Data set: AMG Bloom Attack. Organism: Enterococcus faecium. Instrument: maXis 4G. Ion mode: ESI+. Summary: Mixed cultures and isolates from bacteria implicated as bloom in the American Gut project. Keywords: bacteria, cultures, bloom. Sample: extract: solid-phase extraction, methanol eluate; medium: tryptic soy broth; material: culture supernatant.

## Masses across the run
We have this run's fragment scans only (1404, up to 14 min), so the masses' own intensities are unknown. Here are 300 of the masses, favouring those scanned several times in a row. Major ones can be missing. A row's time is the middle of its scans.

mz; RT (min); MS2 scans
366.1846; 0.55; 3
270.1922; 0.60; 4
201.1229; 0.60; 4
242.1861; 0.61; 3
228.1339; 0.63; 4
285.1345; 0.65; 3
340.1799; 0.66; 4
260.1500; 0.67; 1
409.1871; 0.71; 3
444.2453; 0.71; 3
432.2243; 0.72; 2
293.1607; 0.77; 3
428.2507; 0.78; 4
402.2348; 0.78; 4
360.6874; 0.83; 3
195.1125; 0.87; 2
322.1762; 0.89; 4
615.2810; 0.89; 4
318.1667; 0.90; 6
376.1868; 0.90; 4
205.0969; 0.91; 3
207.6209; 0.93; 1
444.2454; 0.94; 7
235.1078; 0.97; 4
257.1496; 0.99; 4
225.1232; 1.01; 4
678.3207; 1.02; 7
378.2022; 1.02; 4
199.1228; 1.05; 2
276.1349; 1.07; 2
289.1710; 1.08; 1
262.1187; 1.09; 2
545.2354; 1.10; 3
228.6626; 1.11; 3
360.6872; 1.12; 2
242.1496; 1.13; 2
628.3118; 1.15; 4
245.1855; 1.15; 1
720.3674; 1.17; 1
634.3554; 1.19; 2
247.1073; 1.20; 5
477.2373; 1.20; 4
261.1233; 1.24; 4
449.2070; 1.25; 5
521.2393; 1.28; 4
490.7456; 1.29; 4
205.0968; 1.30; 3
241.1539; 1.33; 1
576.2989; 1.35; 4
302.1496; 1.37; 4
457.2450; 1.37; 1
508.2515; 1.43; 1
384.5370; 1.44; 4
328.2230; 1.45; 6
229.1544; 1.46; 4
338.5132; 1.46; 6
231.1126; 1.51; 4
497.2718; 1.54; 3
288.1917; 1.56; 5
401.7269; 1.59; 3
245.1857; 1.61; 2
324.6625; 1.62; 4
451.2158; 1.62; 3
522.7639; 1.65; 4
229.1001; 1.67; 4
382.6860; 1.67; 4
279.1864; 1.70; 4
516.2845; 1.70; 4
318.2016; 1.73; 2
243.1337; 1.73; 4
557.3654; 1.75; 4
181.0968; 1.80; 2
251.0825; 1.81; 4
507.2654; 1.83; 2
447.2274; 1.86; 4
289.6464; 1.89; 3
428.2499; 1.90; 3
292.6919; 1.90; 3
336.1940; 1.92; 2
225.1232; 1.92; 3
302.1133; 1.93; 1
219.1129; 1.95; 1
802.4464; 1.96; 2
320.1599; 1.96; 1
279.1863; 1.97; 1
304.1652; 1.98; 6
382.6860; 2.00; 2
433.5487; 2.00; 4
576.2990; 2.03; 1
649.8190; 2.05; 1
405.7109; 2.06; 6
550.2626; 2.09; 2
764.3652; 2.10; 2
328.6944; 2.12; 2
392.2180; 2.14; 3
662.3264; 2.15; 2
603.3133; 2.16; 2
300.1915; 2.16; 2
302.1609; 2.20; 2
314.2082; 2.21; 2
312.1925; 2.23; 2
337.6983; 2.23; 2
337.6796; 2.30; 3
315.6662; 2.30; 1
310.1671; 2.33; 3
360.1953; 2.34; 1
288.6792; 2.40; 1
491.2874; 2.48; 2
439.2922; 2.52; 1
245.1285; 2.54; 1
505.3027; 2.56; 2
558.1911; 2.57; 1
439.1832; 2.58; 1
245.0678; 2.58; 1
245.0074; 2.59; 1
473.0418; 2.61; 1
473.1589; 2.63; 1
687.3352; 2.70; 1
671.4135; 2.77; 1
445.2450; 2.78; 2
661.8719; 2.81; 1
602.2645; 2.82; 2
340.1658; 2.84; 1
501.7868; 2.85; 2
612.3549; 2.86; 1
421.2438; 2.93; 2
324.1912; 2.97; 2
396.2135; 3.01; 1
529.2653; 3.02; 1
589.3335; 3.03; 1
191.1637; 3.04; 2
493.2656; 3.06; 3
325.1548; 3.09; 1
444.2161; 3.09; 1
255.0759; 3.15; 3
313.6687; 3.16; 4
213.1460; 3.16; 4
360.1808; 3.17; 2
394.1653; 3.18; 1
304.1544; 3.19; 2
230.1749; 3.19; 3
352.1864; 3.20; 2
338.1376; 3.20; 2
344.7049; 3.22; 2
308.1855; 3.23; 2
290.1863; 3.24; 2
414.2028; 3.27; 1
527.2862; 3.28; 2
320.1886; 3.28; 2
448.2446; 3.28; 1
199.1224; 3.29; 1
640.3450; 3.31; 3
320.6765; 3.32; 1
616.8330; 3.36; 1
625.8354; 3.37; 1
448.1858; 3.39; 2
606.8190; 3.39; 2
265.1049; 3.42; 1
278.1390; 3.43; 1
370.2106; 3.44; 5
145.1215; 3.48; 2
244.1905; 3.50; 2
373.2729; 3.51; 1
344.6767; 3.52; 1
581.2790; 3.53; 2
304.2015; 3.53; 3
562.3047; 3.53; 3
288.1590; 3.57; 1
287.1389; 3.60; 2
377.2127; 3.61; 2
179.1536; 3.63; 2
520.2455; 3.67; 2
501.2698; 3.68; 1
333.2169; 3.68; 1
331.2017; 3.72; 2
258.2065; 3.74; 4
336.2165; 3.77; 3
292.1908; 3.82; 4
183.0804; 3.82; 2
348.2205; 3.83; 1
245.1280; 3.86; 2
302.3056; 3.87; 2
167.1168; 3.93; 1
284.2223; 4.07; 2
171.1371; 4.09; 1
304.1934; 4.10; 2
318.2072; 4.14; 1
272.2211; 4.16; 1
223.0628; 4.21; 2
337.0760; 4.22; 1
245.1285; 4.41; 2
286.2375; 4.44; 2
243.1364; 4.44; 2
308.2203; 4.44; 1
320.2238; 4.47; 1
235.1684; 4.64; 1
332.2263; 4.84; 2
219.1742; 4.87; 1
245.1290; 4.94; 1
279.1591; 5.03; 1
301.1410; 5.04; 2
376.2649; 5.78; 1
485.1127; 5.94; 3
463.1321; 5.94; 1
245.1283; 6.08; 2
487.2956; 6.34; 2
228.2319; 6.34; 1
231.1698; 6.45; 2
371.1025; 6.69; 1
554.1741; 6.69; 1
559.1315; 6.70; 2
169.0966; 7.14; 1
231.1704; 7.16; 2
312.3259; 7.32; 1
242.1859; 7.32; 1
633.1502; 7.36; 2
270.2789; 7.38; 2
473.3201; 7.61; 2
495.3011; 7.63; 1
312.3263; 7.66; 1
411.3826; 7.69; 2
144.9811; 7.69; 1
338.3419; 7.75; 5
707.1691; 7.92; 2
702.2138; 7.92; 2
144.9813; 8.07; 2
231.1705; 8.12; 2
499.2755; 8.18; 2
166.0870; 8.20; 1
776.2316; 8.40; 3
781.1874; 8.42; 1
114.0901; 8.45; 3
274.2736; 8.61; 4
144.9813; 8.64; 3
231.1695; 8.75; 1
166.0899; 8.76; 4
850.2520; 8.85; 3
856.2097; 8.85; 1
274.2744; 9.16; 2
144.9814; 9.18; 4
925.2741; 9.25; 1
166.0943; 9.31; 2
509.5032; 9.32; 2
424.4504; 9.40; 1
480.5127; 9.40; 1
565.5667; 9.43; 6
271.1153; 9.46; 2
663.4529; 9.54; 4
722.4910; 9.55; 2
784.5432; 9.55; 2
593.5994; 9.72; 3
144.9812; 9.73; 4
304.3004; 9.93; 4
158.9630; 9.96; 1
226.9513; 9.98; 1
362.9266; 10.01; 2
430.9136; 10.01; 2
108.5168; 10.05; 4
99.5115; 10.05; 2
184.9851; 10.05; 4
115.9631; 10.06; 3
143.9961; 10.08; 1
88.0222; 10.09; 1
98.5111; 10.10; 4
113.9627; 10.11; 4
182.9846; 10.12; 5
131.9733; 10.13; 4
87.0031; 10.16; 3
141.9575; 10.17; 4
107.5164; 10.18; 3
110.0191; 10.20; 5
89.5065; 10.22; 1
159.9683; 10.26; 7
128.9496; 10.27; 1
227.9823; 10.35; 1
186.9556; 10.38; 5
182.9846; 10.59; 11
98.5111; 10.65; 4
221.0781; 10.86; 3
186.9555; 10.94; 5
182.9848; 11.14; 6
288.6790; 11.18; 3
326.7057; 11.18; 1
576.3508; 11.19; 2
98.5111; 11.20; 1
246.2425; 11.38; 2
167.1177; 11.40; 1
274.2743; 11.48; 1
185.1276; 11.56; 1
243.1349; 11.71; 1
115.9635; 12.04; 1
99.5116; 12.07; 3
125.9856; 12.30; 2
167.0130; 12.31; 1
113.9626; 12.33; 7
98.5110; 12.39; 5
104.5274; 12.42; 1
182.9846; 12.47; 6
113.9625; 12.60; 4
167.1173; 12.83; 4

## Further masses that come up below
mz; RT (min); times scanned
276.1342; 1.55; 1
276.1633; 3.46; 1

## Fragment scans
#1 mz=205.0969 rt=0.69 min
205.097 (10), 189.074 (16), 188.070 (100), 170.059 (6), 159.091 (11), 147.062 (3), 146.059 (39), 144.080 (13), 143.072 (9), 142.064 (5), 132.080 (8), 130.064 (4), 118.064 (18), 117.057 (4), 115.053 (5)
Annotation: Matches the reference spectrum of Tryptophan. Formula C11H12N2O2, ion [M+H]+, structure NC(Cc1c[nH]c2ccccc12)C(=O)O. The isomer O=C(O)CNCc1c[nH]c2ccccc12 fits about as well.
Peak formulas, by exact mass:
205.097 precursor
188.070 C11H10NO2+ loss of NH3
170.059 C11H8NO+ loss of H2O + NH3
159.091 C10H11N2+ loss of CH2O2
146.059 C9H8NO+ loss of C2H5NO
144.080 C10H10N+ loss of CH3NO2
142.064 C10H8N+ loss of CH5NO2
132.080 C9H10N+ loss of C2H3NO2
130.064 C9H8N+ loss of C2H5NO2
118.064 C8H8N+ loss of C3H5NO2
115.053 C9H7+ loss of C2H6N2O2

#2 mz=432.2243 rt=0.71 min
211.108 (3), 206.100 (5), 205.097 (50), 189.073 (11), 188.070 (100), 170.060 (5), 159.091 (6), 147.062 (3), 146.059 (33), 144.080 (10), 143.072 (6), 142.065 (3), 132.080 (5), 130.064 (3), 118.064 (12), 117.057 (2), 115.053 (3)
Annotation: [M+H]+ of C21H29N5O5; a weak lead is CC(C)CC(NC(=O)C(N)CC(N)=O)C(=O)NC(Cc1c[nH]c2ccccc12)C(=O)O or something close to it. Estimated probability 0.52. Likely class: Polypeptides.
Peak formulas, by exact mass:
205.097 C11H13N2O2+
188.070 C11H10NO2+
170.060 C11H8NO+
159.091 C10H11N2+
146.059 C9H8NO+
144.080 C10H10N+
132.080 C9H10N+
118.064 C8H8N+
Chance of each structure for C21H29N5O5 [M+H]+:
CC(C)CC(NC(=O)C(N)CC(N)=O)C(=O)NC(Cc1c[nH]c2ccccc12)C(=O)O, p=0.23
CCC(C)C(NC(=O)C(N)CC(N)=O)C(=O)NC(Cc1c[nH]c2ccccc12)C(=O)O, p=0.07
other, p=0.70

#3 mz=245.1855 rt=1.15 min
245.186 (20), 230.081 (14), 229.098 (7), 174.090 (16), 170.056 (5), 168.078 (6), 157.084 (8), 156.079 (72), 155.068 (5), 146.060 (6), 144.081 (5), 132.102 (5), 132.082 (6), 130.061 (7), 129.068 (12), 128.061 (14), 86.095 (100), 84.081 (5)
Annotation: Likely Leucylleucine, CC(C)CC(N)C(=O)NC(CC(C)C)C(=O)O or a close isomer (C12H24N2O3, [M+H]+). Estimated probability 0.73.
Peak formulas, by exact mass:
245.186 precursor
132.102 C6H14NO2+ loss of C6H11NO
132.082 C9H10N+
129.068 C10H9+
86.095 C5H12N+ loss of C7H13NO3
84.081 C5H10N+ loss of C7H15NO3

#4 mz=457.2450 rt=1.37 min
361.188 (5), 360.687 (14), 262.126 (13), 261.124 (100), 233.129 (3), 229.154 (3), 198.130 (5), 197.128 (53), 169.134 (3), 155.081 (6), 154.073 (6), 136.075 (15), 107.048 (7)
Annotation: [M+H]+ of C24H32N4O5; a weak lead is Mabetailiamide, CC(C)C1NC(=O)C2CCCN2C(=O)C(Cc2ccc(O)cc2)NC(=O)C2CCCN2C1=O or something close to it. Estimated probability 0.59.
Peak formulas, by exact mass:
197.128 C10H17N2O2+
155.081 C7H11N2O2+
136.075 C8H10NO+
107.048 C7H7O+

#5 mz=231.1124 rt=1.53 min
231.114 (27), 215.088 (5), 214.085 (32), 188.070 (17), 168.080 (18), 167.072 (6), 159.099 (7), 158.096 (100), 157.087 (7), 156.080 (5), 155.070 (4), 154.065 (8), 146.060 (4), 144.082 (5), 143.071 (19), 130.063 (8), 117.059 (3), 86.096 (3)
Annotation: Level 2: Tetrahydroharman-3-carboxylic acid | C13H14N2O2 | [M+H]+ | CC1NC(C(=O)O)Cc2c1[nH]c1ccccc21.
Peak formulas, by exact mass:
231.114 precursor
214.085 C13H12NO2+ loss of NH3
188.070 C11H10NO2+ loss of C2H5N
168.080 C12H10N+ loss of CH5NO2
158.096 C11H12N+ loss of C2H3NO2
156.080 C11H10N+ loss of C2H5NO2
154.065 C11H8N+ loss of C2H7NO2
146.060 C9H8NO+ loss of C4H7NO
130.063 C9H8N+ indolylmethyl (quinolinium)

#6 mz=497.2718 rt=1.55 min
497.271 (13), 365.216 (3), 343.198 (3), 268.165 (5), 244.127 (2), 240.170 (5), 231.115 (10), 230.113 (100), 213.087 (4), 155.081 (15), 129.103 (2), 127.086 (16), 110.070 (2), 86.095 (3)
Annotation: [M+H]+ of C22H36N6O7; a weak lead is CCC(C)C(NC(=O)C1CCCN1C(=O)CN)C(=O)N1CCCC1C(=O)NC(CC(N)=O)C(=O)O or something close to it. Estimated probability 0.52.
Peak formulas, by exact mass:
240.170 C12H22N3O2+
230.113 C9H16N3O4+
155.081 C7H11N2O2+
127.086 C6H11N2O+

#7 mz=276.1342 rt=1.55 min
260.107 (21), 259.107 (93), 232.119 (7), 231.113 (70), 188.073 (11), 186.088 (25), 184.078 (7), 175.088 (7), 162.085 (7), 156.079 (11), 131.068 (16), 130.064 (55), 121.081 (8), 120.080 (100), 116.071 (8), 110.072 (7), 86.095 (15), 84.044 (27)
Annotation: Likely Cyclo(S-Phe-S-Gln), NC(=O)CCC1NC(=O)C(Cc2ccccc2)NC1=O or a close isomer (C14H17N3O3, [M+H]+). Estimated probability 0.72.
Peak formulas, by exact mass:
259.107 C14H15N2O3+ loss of NH3
231.113 C13H15N2O2+ loss of CH3NO
186.088 C7H12N3O3+ loss of C7H6
162.085 C5H12N3O3+ loss of C9H6
156.079 C11H10N+ loss of C3H8N2O3
130.064 C9H8N+ loss of C5H10N2O3
120.080 C8H10N+ loss of C6H8N2O3
116.071 C5H10NO2+ loss of C9H8N2O
86.095 C5H12N+ loss of C9H6N2O3
84.044 C4H6NO+ loss of C10H12N2O2

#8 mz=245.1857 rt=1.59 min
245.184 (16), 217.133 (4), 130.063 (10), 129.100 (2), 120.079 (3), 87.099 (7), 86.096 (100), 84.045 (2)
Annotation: Likely H-Ile-Leu-OH, CCC(C)C(N)C(=O)NC(CC(C)C)C(=O)O or a close isomer (C12H24N2O3, [M+H]+). Estimated probability 0.78.
Peak formulas, by exact mass:
245.184 precursor
130.063 C9H8N+
86.096 C5H12N+ loss of C7H13NO3

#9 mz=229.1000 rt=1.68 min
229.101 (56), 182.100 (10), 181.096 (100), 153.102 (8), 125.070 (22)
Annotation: [M+H]+ of C10H16N2O2S; a weak lead is cyclo(methionylpropyl), CSCCC1NC(=O)C2CCCN2C1=O or something close to it. Estimated probability 0.60.
Peak formulas, by exact mass:
229.101 precursor
181.096 C9H13N2O2+ loss of CH4S
153.102 C8H13N2O+ loss of C2H4OS
125.070 C6H9N2O+ loss of C4H8OS

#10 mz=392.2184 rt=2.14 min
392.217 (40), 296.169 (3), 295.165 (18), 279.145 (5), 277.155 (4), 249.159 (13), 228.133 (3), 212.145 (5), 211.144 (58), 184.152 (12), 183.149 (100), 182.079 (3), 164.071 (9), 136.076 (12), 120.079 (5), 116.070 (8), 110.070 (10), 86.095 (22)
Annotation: [M+H]+ of C20H29N3O5; a weak lead is Pro-Leu-Tyr, CC(C)CC(NC(=O)C1CCCN1)C(=O)NC(Cc1ccc(O)cc1)C(=O)O or something close to it. Estimated probability 0.51.
Peak formulas, by exact mass:
392.217 precursor
295.165 C15H23N2O4+ loss of C5H7NO
249.159 C14H21N2O2+ loss of C6H9NO3
211.144 C11H19N2O2+ loss of C9H11NO3
183.149 C10H19N2O+
164.071 C9H10NO2+
136.076 C8H10NO+
120.079 C8H10N+
116.070 C5H10NO2+
110.070 C5H8N3+
86.095 C5H12N+
Chance of each structure for C20H29N3O5 [M+H]+:
Pro-Leu-Tyr, CC(C)CC(NC(=O)C1CCCN1)C(=O)NC(Cc1ccc(O)cc1)C(=O)O, p=0.14
Pro-Ile-Tyr, CCC(C)C(NC(=O)C1CCCN1)C(=O)NC(Cc1ccc(O)cc1)C(=O)O, p=0.07
other, p=0.79

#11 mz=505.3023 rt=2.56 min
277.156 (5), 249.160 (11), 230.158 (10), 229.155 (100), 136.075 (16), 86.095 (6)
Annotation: [M+H]+ of C26H40N4O6; a weak lead is CCC(C)C(NC(=O)C1CCCN1C(=O)C(NC(=O)C(N)Cc1ccc(O)cc1)C(C)CC)C(=O)O or something close to it. Estimated probability 0.53.
Peak formulas, by exact mass:
229.155 C11H21N2O3+
136.075 C8H10NO+
86.095 C5H12N+
Chance of each structure for C26H40N4O6 [M+H]+:
CCC(C)C(NC(=O)C1CCCN1C(=O)C(NC(=O)C(N)Cc1ccc(O)cc1)C(C)CC)C(=O)O, p=0.38
CCC(C)C(NC(=O)C1CCCN1C(=O)C(CC(C)C)NC(=O)C(N)Cc1ccc(O)cc1)C(=O)O (in silico), p=0.03
CCC(C)C(NC(=O)C(N)Cc1ccc(O)cc1)C(=O)N1CCCC1C(=O)NC(CC(C)C)C(=O)O (in silico), p=0.03
other, p=0.56

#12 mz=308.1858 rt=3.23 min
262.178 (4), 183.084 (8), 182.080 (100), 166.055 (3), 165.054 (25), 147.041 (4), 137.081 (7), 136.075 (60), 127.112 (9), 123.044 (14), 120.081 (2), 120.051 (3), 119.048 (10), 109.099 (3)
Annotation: C17H25NO4, [M+H]+: Tyr-C8:0 or an isomer (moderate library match). CCCCCCCC(=O)NC(Cc1ccc(O)cc1)C(=O)O.
Peak formulas, by exact mass:
262.178 C16H24NO2+ loss of CH2O2
182.080 C9H12NO3+ loss of C8H14O
165.054 C9H9O3+ loss of C8H17NO
136.075 C8H10NO+ loss of C9H16O3
127.112 C8H15O+ loss of C9H11NO3
123.044 C7H7O2+ loss of C10H19NO2
119.048 C8H7O+ loss of C9H19NO3
109.099 C8H13+ loss of C9H13NO4

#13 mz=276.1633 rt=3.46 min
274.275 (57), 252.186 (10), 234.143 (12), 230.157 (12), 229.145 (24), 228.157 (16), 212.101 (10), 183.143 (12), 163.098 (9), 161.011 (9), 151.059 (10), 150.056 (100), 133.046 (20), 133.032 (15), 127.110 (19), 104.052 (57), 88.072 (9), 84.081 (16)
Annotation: Likely Met-C8:0, CCCCCCCC(=O)NC(CCSC)C(=O)O (C13H25NO3S, [M+H]+). Estimated probability 0.83. Likely class: Carboxylic acids and derivatives.
Peak formulas, by exact mass:
230.157 C12H24NOS+ loss of CH2O2
228.157 C12H22NO3+ loss of CH4S
150.056 C5H12NO2S+ (*NC(CCSC)C(=O)O)
133.032 C5H9O2S+ (*C(CCSC)C(=O)O)
127.110 C8H15O+ (*C(=O)CCCCCCC)
104.052 C4H10NS+ loss of C9H16O3
84.081 C5H10N+ loss of C8H16O3S
Chance of each structure for C13H25NO3S [M+H]+:
Met-C8:0, CCCCCCCC(=O)NC(CCSC)C(=O)O, p=0.83
other, p=0.17

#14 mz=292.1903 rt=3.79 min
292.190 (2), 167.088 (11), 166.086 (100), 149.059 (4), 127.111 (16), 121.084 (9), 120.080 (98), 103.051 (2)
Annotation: Putatively Phe-C8:0 (C17H25NO3, [M+H]+): CCCCCCCC(=O)NC(Cc1ccccc1)C(=O)O.
Peak formulas, by exact mass:
292.190 precursor
166.086 C9H12NO2+ (*NC(Cc1ccccc1)C(=O)O)
149.059 C9H9O2+ (*C(Cc1ccccc1)C(=O)O)
127.111 C8H15O+ (*C(=O)CCCCCCC)
120.080 C8H10N+ phenylalanine immonium

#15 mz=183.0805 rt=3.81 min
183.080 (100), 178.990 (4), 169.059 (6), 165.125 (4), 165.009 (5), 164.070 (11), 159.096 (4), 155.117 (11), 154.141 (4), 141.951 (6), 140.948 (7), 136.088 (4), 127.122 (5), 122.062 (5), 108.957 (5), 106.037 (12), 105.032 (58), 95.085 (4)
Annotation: [M+H]+ of C13H10O; best candidate, uncertain: Benzophenone, O=C(c1ccccc1)c1ccccc1. Estimated probability 0.57.
Peak formulas, by exact mass:
183.080 precursor
105.032 C7H5O+ loss of C6H6
Chance of each structure for C13H10O [M+H]+:
Benzophenone, O=C(c1ccccc1)c1ccccc1, p=0.57
other, p=0.43

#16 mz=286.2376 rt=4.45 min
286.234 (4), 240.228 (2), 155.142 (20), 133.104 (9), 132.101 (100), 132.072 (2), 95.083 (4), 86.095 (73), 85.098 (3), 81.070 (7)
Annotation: [M+H]+ of C16H31NO3; a weak lead is 2-(decanoylamino)hexanoic acid, CCCCCCCCCC(=O)NC(CCCC)C(=O)O or something close to it. Estimated probability 0.51.
Peak formulas, by exact mass:
286.234 precursor
155.142 C10H19O+ loss of C6H13NO2
132.101 C6H14NO2+ loss of C10H18O
86.095 C5H12N+
81.070 C6H9+

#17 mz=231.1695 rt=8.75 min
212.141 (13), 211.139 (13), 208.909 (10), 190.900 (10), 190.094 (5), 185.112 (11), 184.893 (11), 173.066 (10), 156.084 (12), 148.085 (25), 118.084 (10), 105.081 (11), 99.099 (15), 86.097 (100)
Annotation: [M+H]+ of C11H22N2O3; a weak lead is H-Ile-Val-OH, CCC(C)C(N)C(=O)NC(C(=O)O)C(C)C or something close to it. Estimated probability 0.54. Likely class: Carboxylic acids and derivatives. A better scan would help confirm this.
Peak formulas, by exact mass:
86.097 C5H12N+ loss of C6H11NO3
Chance of each structure for C11H22N2O3 [M+H]+:
H-Ile-Val-OH, CCC(C)C(N)C(=O)NC(C(=O)O)C(C)C, p=0.47
Leucylvaline, CC(C)CC(N)C(=O)NC(C(=O)O)C(C)C, p=0.06
other, p=0.47

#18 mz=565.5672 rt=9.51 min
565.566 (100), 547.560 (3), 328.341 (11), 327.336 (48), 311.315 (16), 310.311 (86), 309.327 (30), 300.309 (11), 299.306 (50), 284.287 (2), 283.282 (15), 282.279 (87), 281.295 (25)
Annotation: Likely N-[2-(hexadecanoylamino)ethyl]octadecanamide, CCCCCCCCCCCCCCCCCC(=O)NCCNC(=O)CCCCCCCCCCCCCCC or a close isomer (C36H72N2O2, [M+H]+). Estimated probability 0.73.
Peak formulas, by exact mass:
565.566 precursor
327.336 C20H43N2O+
310.311 C20H40NO+
309.327 C20H41N2+
299.306 C18H39N2O+
282.279 C18H36NO+
281.295 C18H37N2+

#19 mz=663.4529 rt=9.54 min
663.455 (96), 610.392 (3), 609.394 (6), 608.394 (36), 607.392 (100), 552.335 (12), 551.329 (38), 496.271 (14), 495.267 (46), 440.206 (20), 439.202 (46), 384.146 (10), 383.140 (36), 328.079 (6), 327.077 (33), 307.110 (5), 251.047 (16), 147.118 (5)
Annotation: Tris(2,4-di-tert-butylphenyl)phosphate, C42H63O4P, [M+H]+, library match (level 2). SMILES CC(C)(C)c1ccc(OP(=O)(Oc2ccc(C(C)(C)C)cc2C(C)(C)C)Oc2ccc(C(C)(C)C)cc2C(C)(C)C)c(C(C)(C)C)c1.
Peak formulas, by exact mass:
663.455 precursor
607.392 C38H56O4P+ loss of C4H8
551.329 C34H48O4P+ loss of C8H16
495.267 C30H40O4P+ loss of C12H24
439.202 C26H32O4P+
383.140 C22H24O4P+

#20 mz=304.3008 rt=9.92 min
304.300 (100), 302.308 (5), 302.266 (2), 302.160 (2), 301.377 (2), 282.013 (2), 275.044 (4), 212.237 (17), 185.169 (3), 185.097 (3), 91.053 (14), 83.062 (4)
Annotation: Benzododecinium, CCCCCCCCCCCC[N+](C)(C)Cc1ccccc1 or a close isomer (C21H38N, [M]+). Estimated probability 0.91.
Peak formulas, by exact mass:
304.300 precursor
212.237 C14H30N+ loss of C7H8
91.053 C7H7+

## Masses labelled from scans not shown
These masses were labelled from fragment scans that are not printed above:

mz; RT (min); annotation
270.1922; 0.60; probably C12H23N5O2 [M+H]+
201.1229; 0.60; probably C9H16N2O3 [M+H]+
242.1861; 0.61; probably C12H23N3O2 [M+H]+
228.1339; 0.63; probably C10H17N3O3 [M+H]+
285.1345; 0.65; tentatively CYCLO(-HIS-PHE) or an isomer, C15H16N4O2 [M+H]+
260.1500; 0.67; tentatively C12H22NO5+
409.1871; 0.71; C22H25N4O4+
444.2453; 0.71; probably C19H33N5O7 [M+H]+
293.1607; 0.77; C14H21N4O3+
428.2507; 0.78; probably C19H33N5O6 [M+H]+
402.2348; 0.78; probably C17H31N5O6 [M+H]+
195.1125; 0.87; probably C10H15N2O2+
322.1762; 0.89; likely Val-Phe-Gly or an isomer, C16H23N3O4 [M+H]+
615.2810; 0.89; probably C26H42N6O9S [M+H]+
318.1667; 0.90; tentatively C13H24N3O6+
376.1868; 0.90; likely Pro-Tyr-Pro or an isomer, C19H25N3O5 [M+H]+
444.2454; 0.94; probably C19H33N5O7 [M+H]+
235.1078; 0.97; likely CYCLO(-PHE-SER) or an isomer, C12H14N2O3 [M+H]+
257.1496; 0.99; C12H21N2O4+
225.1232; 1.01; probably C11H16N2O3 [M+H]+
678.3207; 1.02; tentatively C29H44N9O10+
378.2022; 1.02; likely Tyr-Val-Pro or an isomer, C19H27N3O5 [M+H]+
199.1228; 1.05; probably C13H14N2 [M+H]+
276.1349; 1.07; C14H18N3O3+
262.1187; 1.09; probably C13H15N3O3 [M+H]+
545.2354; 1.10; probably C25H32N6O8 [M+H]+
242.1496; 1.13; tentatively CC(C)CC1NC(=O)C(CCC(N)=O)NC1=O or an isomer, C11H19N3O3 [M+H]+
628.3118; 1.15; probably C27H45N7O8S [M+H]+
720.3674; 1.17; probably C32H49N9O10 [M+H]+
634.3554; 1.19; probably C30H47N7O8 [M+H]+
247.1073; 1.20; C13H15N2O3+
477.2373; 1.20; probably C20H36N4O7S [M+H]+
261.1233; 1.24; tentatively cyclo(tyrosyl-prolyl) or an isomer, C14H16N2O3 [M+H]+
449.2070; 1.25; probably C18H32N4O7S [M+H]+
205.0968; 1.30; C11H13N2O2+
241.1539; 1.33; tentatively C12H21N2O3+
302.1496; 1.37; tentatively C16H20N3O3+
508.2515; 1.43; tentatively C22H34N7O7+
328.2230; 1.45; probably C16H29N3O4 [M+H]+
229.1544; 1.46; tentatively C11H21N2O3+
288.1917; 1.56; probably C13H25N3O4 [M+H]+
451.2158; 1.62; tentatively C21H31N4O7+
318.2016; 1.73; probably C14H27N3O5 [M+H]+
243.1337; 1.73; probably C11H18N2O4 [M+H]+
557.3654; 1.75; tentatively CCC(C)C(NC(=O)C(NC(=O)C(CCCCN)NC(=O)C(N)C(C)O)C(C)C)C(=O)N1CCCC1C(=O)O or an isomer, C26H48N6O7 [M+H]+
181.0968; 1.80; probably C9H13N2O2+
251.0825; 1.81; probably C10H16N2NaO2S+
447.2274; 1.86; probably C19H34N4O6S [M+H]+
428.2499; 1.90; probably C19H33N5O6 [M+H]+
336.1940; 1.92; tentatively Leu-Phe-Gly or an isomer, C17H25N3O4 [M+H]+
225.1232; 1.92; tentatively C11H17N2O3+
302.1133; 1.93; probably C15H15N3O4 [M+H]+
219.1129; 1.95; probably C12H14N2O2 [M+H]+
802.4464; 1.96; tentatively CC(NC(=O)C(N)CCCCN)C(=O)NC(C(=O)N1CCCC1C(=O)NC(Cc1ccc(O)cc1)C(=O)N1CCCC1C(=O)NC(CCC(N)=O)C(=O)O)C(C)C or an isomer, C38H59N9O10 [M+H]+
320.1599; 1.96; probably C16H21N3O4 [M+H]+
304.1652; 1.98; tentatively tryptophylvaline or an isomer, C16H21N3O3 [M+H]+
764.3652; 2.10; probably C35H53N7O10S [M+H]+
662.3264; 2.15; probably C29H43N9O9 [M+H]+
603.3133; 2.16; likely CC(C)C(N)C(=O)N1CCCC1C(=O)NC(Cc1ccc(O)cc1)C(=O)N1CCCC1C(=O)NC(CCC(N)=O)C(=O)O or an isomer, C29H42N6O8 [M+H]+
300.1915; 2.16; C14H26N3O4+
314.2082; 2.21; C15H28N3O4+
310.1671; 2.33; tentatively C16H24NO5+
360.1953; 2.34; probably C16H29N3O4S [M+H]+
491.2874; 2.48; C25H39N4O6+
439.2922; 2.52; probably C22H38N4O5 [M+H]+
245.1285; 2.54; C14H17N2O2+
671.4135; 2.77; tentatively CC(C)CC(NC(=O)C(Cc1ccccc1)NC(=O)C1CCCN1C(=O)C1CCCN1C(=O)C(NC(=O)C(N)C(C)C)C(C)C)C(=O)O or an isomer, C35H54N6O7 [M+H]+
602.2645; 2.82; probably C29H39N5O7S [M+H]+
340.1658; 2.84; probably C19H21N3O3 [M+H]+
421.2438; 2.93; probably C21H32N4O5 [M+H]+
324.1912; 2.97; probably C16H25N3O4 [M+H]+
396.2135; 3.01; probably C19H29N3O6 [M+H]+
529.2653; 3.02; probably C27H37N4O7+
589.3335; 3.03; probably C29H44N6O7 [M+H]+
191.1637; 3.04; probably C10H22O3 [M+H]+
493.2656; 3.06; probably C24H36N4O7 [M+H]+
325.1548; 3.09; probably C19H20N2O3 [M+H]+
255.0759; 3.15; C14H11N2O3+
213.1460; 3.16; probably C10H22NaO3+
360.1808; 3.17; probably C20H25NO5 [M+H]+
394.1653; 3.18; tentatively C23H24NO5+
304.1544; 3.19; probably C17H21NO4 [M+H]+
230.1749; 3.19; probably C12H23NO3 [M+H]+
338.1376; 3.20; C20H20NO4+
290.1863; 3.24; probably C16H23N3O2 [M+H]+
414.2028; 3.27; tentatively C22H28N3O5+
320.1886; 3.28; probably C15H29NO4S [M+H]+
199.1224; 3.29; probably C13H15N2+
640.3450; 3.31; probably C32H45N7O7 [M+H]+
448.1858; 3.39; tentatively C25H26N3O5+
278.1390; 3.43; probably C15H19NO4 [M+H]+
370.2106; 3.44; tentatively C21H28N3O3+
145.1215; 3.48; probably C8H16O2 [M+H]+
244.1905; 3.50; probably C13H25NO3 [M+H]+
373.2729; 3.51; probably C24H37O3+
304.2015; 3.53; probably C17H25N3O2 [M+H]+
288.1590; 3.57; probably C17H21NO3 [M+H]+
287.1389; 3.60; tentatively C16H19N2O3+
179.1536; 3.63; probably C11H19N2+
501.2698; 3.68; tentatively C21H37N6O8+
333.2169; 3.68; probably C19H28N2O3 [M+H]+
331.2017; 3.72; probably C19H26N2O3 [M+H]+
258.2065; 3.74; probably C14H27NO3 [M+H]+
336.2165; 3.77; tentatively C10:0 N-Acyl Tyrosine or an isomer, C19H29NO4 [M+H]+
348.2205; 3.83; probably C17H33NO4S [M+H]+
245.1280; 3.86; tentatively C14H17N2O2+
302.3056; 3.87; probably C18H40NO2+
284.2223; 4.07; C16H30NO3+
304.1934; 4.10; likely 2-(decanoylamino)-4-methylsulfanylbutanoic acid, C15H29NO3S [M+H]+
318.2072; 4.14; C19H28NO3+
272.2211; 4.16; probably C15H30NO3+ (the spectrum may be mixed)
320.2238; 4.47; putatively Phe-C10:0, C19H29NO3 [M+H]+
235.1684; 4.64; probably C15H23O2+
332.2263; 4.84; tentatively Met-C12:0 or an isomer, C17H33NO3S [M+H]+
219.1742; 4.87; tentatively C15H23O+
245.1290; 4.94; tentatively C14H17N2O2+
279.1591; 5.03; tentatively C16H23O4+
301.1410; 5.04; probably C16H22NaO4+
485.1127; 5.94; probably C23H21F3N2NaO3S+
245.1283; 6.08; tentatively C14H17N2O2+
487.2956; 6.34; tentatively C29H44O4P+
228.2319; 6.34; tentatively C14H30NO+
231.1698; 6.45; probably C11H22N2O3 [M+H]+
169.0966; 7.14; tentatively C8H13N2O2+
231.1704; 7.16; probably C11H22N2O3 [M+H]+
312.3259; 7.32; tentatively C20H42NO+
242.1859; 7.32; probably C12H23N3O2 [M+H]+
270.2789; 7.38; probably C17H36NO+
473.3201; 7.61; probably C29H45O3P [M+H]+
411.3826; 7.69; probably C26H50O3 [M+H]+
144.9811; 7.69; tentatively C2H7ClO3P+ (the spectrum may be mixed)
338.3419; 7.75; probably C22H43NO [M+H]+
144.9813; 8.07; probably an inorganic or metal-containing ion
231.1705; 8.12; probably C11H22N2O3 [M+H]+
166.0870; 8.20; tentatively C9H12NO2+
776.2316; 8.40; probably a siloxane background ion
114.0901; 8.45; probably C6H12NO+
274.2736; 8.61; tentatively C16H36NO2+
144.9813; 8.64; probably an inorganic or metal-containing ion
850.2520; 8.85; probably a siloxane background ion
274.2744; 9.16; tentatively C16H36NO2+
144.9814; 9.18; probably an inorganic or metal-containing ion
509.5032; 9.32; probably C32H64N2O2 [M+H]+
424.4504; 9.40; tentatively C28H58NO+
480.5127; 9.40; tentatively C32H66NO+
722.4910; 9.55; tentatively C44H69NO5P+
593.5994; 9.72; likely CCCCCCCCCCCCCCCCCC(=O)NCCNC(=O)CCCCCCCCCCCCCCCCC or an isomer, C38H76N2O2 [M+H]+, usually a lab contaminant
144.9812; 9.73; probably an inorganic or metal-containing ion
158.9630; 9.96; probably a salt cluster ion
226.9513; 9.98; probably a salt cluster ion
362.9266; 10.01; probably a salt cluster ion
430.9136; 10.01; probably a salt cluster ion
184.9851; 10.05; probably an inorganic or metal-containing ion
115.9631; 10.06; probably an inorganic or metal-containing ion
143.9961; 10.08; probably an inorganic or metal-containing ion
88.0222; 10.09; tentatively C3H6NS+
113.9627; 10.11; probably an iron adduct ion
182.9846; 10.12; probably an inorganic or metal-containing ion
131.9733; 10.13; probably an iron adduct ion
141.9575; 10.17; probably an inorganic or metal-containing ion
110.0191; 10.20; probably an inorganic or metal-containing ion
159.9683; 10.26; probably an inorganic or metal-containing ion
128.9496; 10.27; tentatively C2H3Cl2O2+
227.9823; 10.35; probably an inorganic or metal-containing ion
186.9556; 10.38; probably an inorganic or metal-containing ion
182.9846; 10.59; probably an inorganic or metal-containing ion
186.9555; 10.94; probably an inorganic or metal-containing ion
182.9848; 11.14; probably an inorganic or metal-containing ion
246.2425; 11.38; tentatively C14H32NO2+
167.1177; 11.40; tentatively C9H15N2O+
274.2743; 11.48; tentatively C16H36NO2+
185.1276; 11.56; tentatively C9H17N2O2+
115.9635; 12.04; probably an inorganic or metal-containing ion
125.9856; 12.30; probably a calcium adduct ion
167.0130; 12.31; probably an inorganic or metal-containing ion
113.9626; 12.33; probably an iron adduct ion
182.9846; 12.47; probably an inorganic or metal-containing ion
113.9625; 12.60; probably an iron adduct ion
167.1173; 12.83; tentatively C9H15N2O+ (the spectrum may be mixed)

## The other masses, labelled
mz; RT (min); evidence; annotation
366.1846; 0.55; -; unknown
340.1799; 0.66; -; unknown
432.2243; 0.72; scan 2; tentatively CC(C)CC(NC(=O)C(N)CC(N)=O)C(=O)NC(Cc1c[nH]c2ccccc12)C(=O)O or an isomer, C21H29N5O5 [M+H]+
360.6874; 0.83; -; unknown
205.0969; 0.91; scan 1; putatively Tryptophan or an isomer, C11H12N2O2 [M+H]+
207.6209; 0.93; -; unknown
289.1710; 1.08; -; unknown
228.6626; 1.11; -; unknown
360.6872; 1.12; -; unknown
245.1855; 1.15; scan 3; likely Leucylleucine or an isomer, C12H24N2O3 [M+H]+
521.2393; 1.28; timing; probably [2M+H]+ of the molecule that gives 261.1233 (tentatively cyclo(tyrosyl-prolyl) or an isomer)
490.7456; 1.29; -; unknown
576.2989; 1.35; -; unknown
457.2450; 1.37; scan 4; tentatively Mabetailiamide or an isomer, C24H32N4O5 [M+H]+
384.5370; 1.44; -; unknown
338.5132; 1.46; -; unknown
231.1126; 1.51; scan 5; putatively Tetrahydroharman-3-carboxylic acid, C13H14N2O2 [M+H]+
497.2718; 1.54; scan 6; tentatively CCC(C)C(NC(=O)C1CCCN1C(=O)CN)C(=O)N1CCCC1C(=O)NC(CC(N)=O)C(=O)O or an isomer, C22H36N6O7 [M+H]+
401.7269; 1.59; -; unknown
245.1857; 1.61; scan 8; likely H-Ile-Leu-OH or an isomer, C12H24N2O3 [M+H]+
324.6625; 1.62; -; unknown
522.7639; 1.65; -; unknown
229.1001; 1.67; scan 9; tentatively cyclo(methionylpropyl) or an isomer, C10H16N2O2S [M+H]+
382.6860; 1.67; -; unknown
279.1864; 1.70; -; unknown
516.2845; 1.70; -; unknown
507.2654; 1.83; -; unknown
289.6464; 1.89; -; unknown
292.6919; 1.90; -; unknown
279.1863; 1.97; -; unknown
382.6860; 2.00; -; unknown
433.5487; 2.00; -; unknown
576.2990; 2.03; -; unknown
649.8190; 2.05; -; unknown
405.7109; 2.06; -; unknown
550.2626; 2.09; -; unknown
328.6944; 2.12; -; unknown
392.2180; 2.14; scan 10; tentatively Pro-Leu-Tyr or an isomer, C20H29N3O5 [M+H]+
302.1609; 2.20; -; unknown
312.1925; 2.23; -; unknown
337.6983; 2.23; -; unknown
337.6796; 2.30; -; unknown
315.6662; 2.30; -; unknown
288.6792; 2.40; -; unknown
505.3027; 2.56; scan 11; tentatively CCC(C)C(NC(=O)C1CCCN1C(=O)C(NC(=O)C(N)Cc1ccc(O)cc1)C(C)CC)C(=O)O or an isomer, C26H40N4O6 [M+H]+
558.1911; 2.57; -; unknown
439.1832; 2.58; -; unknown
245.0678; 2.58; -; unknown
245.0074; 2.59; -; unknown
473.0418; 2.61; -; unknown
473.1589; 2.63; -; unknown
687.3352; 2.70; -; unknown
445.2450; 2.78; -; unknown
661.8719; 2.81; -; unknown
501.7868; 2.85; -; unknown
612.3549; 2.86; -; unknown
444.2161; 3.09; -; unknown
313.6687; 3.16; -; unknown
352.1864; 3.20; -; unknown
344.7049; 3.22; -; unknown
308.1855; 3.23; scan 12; tentatively Tyr-C8:0 or an isomer, C17H25NO4 [M+H]+
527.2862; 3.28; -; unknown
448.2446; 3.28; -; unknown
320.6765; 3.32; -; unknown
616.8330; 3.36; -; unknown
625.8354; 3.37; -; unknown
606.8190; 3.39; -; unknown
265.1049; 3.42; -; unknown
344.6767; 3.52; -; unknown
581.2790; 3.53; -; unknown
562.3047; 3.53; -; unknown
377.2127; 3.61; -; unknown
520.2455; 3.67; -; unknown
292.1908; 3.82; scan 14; putatively Phe-C8:0, C17H25NO3 [M+H]+
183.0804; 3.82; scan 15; tentatively Benzophenone, C13H10O [M+H]+, usually a lab contaminant
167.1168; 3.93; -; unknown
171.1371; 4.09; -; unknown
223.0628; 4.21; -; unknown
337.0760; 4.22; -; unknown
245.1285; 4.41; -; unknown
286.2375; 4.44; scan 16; tentatively 2-(decanoylamino)hexanoic acid or an isomer, C16H31NO3 [M+H]+
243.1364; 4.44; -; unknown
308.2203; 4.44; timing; probably [M+Na]+ of the molecule that gives 286.2375 (tentatively 2-(decanoylamino)hexanoic acid or an isomer)
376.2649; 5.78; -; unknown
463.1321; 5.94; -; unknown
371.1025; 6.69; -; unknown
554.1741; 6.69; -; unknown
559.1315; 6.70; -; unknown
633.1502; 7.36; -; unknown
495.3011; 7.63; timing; probably [M+Na]+ of the molecule that gives 473.3201 (C29H45O3P)
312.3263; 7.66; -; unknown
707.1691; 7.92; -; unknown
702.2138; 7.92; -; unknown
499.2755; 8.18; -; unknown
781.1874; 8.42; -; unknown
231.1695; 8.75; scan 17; tentatively H-Ile-Val-OH or an isomer, C11H22N2O3 [M+H]+
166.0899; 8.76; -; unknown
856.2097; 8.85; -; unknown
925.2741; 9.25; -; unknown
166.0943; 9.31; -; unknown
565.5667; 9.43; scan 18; likely N-[2-(hexadecanoylamino)ethyl]octadecanamide or an isomer, C36H72N2O2 [M+H]+, usually a lab contaminant
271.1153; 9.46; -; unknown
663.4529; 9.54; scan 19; putatively Tris(2,4-di-tert-butylphenyl)phosphate, C42H63O4P [M+H]+, usually a lab contaminant
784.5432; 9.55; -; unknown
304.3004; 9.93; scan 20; Benzododecinium or an isomer, C21H38N [M]+, usually a lab contaminant
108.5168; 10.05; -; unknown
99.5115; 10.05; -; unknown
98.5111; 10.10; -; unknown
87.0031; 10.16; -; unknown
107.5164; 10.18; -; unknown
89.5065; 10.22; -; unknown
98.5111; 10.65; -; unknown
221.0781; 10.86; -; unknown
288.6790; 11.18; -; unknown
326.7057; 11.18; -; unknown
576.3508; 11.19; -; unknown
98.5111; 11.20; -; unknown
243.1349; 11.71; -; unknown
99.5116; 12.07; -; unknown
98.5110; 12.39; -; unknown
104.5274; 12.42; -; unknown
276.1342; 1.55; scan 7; likely Cyclo(S-Phe-S-Gln) or an isomer, C14H17N3O3 [M+H]+
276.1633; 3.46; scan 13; likely Met-C8:0, C13H25NO3S [M+H]+

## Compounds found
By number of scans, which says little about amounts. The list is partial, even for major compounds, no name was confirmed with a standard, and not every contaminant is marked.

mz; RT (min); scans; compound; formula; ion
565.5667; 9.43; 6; likely N-[2-(hexadecanoylamino)ethyl]octadecanamide or an isomer, usually a lab contaminant; C36H72N2O2; [M+H]+
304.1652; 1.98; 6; tentatively tryptophylvaline or an isomer; C16H21N3O3; [M+H]+
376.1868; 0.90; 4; likely Pro-Tyr-Pro or an isomer; C19H25N3O5; [M+H]+
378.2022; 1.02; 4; likely Tyr-Val-Pro or an isomer; C19H27N3O5; [M+H]+
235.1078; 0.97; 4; likely CYCLO(-PHE-SER) or an isomer; C12H14N2O3; [M+H]+
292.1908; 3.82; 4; putatively Phe-C8:0; C17H25NO3; [M+H]+
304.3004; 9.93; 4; Benzododecinium or an isomer, usually a lab contaminant; C21H38N; [M]+
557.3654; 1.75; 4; tentatively CCC(C)C(NC(=O)C(NC(=O)C(CCCCN)NC(=O)C(N)C(C)O)C(C)C)C(=O)N1CCCC1C(=O)O or an isomer; C26H48N6O7; [M+H]+
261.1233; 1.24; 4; tentatively cyclo(tyrosyl-prolyl) or an isomer; C14H16N2O3; [M+H]+
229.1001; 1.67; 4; tentatively cyclo(methionylpropyl) or an isomer; C10H16N2O2S; [M+H]+
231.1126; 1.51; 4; putatively Tetrahydroharman-3-carboxylic acid; C13H14N2O2; [M+H]+
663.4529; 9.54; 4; putatively Tris(2,4-di-tert-butylphenyl)phosphate, usually a lab contaminant; C42H63O4P; [M+H]+
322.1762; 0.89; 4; likely Val-Phe-Gly or an isomer; C16H23N3O4; [M+H]+
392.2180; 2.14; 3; tentatively Pro-Leu-Tyr or an isomer; C20H29N3O5; [M+H]+
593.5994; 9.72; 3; likely CCCCCCCCCCCCCCCCCC(=O)NCCNC(=O)CCCCCCCCCCCCCCCCC or an isomer, usually a lab contaminant; C38H76N2O2; [M+H]+
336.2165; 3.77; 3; tentatively C10:0 N-Acyl Tyrosine or an isomer; C19H29NO4; [M+H]+
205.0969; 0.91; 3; putatively Tryptophan or an isomer; C11H12N2O2; [M+H]+
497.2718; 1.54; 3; tentatively CCC(C)C(NC(=O)C1CCCN1C(=O)CN)C(=O)N1CCCC1C(=O)NC(CC(N)=O)C(=O)O or an isomer; C22H36N6O7; [M+H]+
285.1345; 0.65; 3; tentatively CYCLO(-HIS-PHE) or an isomer; C15H16N4O2; [M+H]+
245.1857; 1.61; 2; likely H-Ile-Leu-OH or an isomer; C12H24N2O3; [M+H]+
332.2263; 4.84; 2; tentatively Met-C12:0 or an isomer; C17H33NO3S; [M+H]+
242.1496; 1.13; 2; tentatively CC(C)CC1NC(=O)C(CCC(N)=O)NC1=O or an isomer; C11H19N3O3; [M+H]+
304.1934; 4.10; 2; likely 2-(decanoylamino)-4-methylsulfanylbutanoic acid; C15H29NO3S; [M+H]+
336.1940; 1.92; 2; tentatively Leu-Phe-Gly or an isomer; C17H25N3O4; [M+H]+
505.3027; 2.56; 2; tentatively CCC(C)C(NC(=O)C1CCCN1C(=O)C(NC(=O)C(N)Cc1ccc(O)cc1)C(C)CC)C(=O)O or an isomer; C26H40N4O6; [M+H]+
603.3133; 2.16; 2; likely CC(C)C(N)C(=O)N1CCCC1C(=O)NC(Cc1ccc(O)cc1)C(=O)N1CCCC1C(=O)NC(CCC(N)=O)C(=O)O or an isomer; C29H42N6O8; [M+H]+
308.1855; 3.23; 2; tentatively Tyr-C8:0 or an isomer; C17H25NO4; [M+H]+
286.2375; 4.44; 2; tentatively 2-(decanoylamino)hexanoic acid or an isomer; C16H31NO3; [M+H]+
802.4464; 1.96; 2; tentatively CC(NC(=O)C(N)CCCCN)C(=O)NC(C(=O)N1CCCC1C(=O)NC(Cc1ccc(O)cc1)C(=O)N1CCCC1C(=O)NC(CCC(N)=O)C(=O)O)C(C)C or an isomer; C38H59N9O10; [M+H]+
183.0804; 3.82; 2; tentatively Benzophenone, usually a lab contaminant; C13H10O; [M+H]+
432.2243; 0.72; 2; tentatively CC(C)CC(NC(=O)C(N)CC(N)=O)C(=O)NC(Cc1c[nH]c2ccccc12)C(=O)O or an isomer; C21H29N5O5; [M+H]+
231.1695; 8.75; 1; tentatively H-Ile-Val-OH or an isomer; C11H22N2O3; [M+H]+
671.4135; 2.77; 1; tentatively CC(C)CC(NC(=O)C(Cc1ccccc1)NC(=O)C1CCCN1C(=O)C1CCCN1C(=O)C(NC(=O)C(N)C(C)C)C(C)C)C(=O)O or an isomer; C35H54N6O7; [M+H]+
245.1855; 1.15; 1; likely Leucylleucine or an isomer; C12H24N2O3; [M+H]+
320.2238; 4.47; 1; putatively Phe-C10:0; C19H29NO3; [M+H]+
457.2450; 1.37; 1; tentatively Mabetailiamide or an isomer; C24H32N4O5; [M+H]+
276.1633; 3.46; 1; likely Met-C8:0; C13H25NO3S; [M+H]+
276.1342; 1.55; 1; likely Cyclo(S-Phe-S-Gln) or an isomer; C14H17N3O3; [M+H]+